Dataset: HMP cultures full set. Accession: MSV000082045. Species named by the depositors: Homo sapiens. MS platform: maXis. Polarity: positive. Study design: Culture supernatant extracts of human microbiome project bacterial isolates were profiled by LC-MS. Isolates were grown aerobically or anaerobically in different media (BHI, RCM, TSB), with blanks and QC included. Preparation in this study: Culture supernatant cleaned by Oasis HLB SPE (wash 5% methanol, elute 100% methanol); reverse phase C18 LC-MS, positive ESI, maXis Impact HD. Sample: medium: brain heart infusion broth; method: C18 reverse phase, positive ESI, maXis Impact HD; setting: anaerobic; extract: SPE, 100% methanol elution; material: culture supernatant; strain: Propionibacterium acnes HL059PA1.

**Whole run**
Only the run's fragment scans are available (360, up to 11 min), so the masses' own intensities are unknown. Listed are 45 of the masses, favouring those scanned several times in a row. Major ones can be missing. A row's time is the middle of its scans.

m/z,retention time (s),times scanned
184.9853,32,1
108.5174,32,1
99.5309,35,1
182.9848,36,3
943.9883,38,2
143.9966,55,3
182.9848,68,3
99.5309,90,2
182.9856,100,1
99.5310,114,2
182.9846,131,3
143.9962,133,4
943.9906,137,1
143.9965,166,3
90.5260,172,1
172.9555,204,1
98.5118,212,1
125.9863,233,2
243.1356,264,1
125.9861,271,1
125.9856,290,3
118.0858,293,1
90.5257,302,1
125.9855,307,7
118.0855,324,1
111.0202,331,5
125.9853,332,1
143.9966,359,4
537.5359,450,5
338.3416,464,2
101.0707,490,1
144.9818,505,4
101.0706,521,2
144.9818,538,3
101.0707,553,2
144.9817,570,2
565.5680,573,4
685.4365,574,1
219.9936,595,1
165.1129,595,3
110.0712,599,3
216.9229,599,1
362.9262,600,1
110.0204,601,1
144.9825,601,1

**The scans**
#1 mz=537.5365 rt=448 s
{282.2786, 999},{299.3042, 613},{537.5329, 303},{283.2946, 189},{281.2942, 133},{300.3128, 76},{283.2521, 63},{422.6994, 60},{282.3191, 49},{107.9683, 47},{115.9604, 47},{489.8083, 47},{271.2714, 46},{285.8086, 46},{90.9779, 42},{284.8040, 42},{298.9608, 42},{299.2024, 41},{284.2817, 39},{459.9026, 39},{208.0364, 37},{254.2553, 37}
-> C34H69N2O2+; most likely C34H68N2O2 as [M+H]+. No structure assigned. Estimated probability 0.71.
Annotated peaks:
  281.2942 C18H37N2+
  282.2786 C18H36NO+
  299.3042 C18H39N2O+
  537.5329 C34H69N2O2+ (precursor)
Ranked candidates for C34H68N2O2 [M+H]+:
  0.38 N-[2-(hexadecanoylamino)ethyl]hexadecanamide, CCCCCCCCCCCCCCCC(=O)NCCNC(=O)CCCCCCCCCCCCCCC
  0.04 2-hexyl-N-[2-(2-hexyldecanoylamino)ethyl]decanamide, CCCCCCCCC(CCCCCC)C(=O)NCCNC(=O)C(CCCCCC)CCCCCCCC
  0.58 not listed

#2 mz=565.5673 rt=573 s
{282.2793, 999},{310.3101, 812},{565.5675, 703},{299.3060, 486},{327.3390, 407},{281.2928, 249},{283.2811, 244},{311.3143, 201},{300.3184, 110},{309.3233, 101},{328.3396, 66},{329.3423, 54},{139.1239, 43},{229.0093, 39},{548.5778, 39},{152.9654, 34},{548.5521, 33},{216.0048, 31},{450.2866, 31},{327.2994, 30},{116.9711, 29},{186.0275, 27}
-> Likely N-[2-(hexadecanoylamino)ethyl]octadecanamide, CCCCCCCCCCCCCCCCCC(=O)NCCNC(=O)CCCCCCCCCCCCCCC or a close isomer (C36H72N2O2, [M+H]+). Estimated probability 0.72.
Annotated peaks:
  281.2928 C18H37N2+
  282.2793 C18H36NO+
  299.3060 C18H39N2O+
  309.3233 C20H41N2+
  310.3101 C20H40NO+
  565.5675 C36H73N2O2+ (precursor)

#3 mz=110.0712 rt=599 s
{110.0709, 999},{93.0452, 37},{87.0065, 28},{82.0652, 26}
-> C5H8N3+; most likely C5H7N3 as [M+H]+. No structure assigned.

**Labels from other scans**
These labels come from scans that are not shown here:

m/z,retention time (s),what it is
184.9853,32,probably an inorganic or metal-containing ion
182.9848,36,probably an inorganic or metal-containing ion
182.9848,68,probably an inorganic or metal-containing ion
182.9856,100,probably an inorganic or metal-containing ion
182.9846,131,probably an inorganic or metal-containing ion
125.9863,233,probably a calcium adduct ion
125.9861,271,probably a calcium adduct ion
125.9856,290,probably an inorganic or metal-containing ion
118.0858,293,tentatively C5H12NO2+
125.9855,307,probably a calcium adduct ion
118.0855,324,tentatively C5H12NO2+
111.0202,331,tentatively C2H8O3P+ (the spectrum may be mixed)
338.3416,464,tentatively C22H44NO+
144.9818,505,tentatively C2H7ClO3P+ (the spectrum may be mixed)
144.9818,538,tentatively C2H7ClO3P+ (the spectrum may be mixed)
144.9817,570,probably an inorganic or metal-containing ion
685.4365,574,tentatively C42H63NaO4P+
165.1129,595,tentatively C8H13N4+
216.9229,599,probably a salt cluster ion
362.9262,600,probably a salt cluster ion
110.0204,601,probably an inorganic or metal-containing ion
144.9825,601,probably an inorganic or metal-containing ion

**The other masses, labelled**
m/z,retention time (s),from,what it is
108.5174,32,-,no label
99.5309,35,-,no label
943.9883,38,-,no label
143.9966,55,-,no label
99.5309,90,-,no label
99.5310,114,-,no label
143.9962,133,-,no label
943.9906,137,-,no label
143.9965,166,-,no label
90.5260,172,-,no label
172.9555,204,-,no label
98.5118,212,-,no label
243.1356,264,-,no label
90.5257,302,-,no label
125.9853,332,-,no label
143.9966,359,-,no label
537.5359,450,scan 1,probably C34H68N2O2 [M+H]+
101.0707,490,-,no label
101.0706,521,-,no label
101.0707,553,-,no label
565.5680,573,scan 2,"likely N-[2-(hexadecanoylamino)ethyl]octadecanamide or an isomer, C36H72N2O2 [M+H]+, usually a lab contaminant"
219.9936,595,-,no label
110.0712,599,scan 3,probably C5H7N3 [M+H]+

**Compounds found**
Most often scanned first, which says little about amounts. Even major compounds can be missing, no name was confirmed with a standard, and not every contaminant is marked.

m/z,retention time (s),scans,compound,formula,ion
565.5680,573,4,"likely N-[2-(hexadecanoylamino)ethyl]octadecanamide or an isomer, usually a lab contaminant",C36H72N2O2,[M+H]+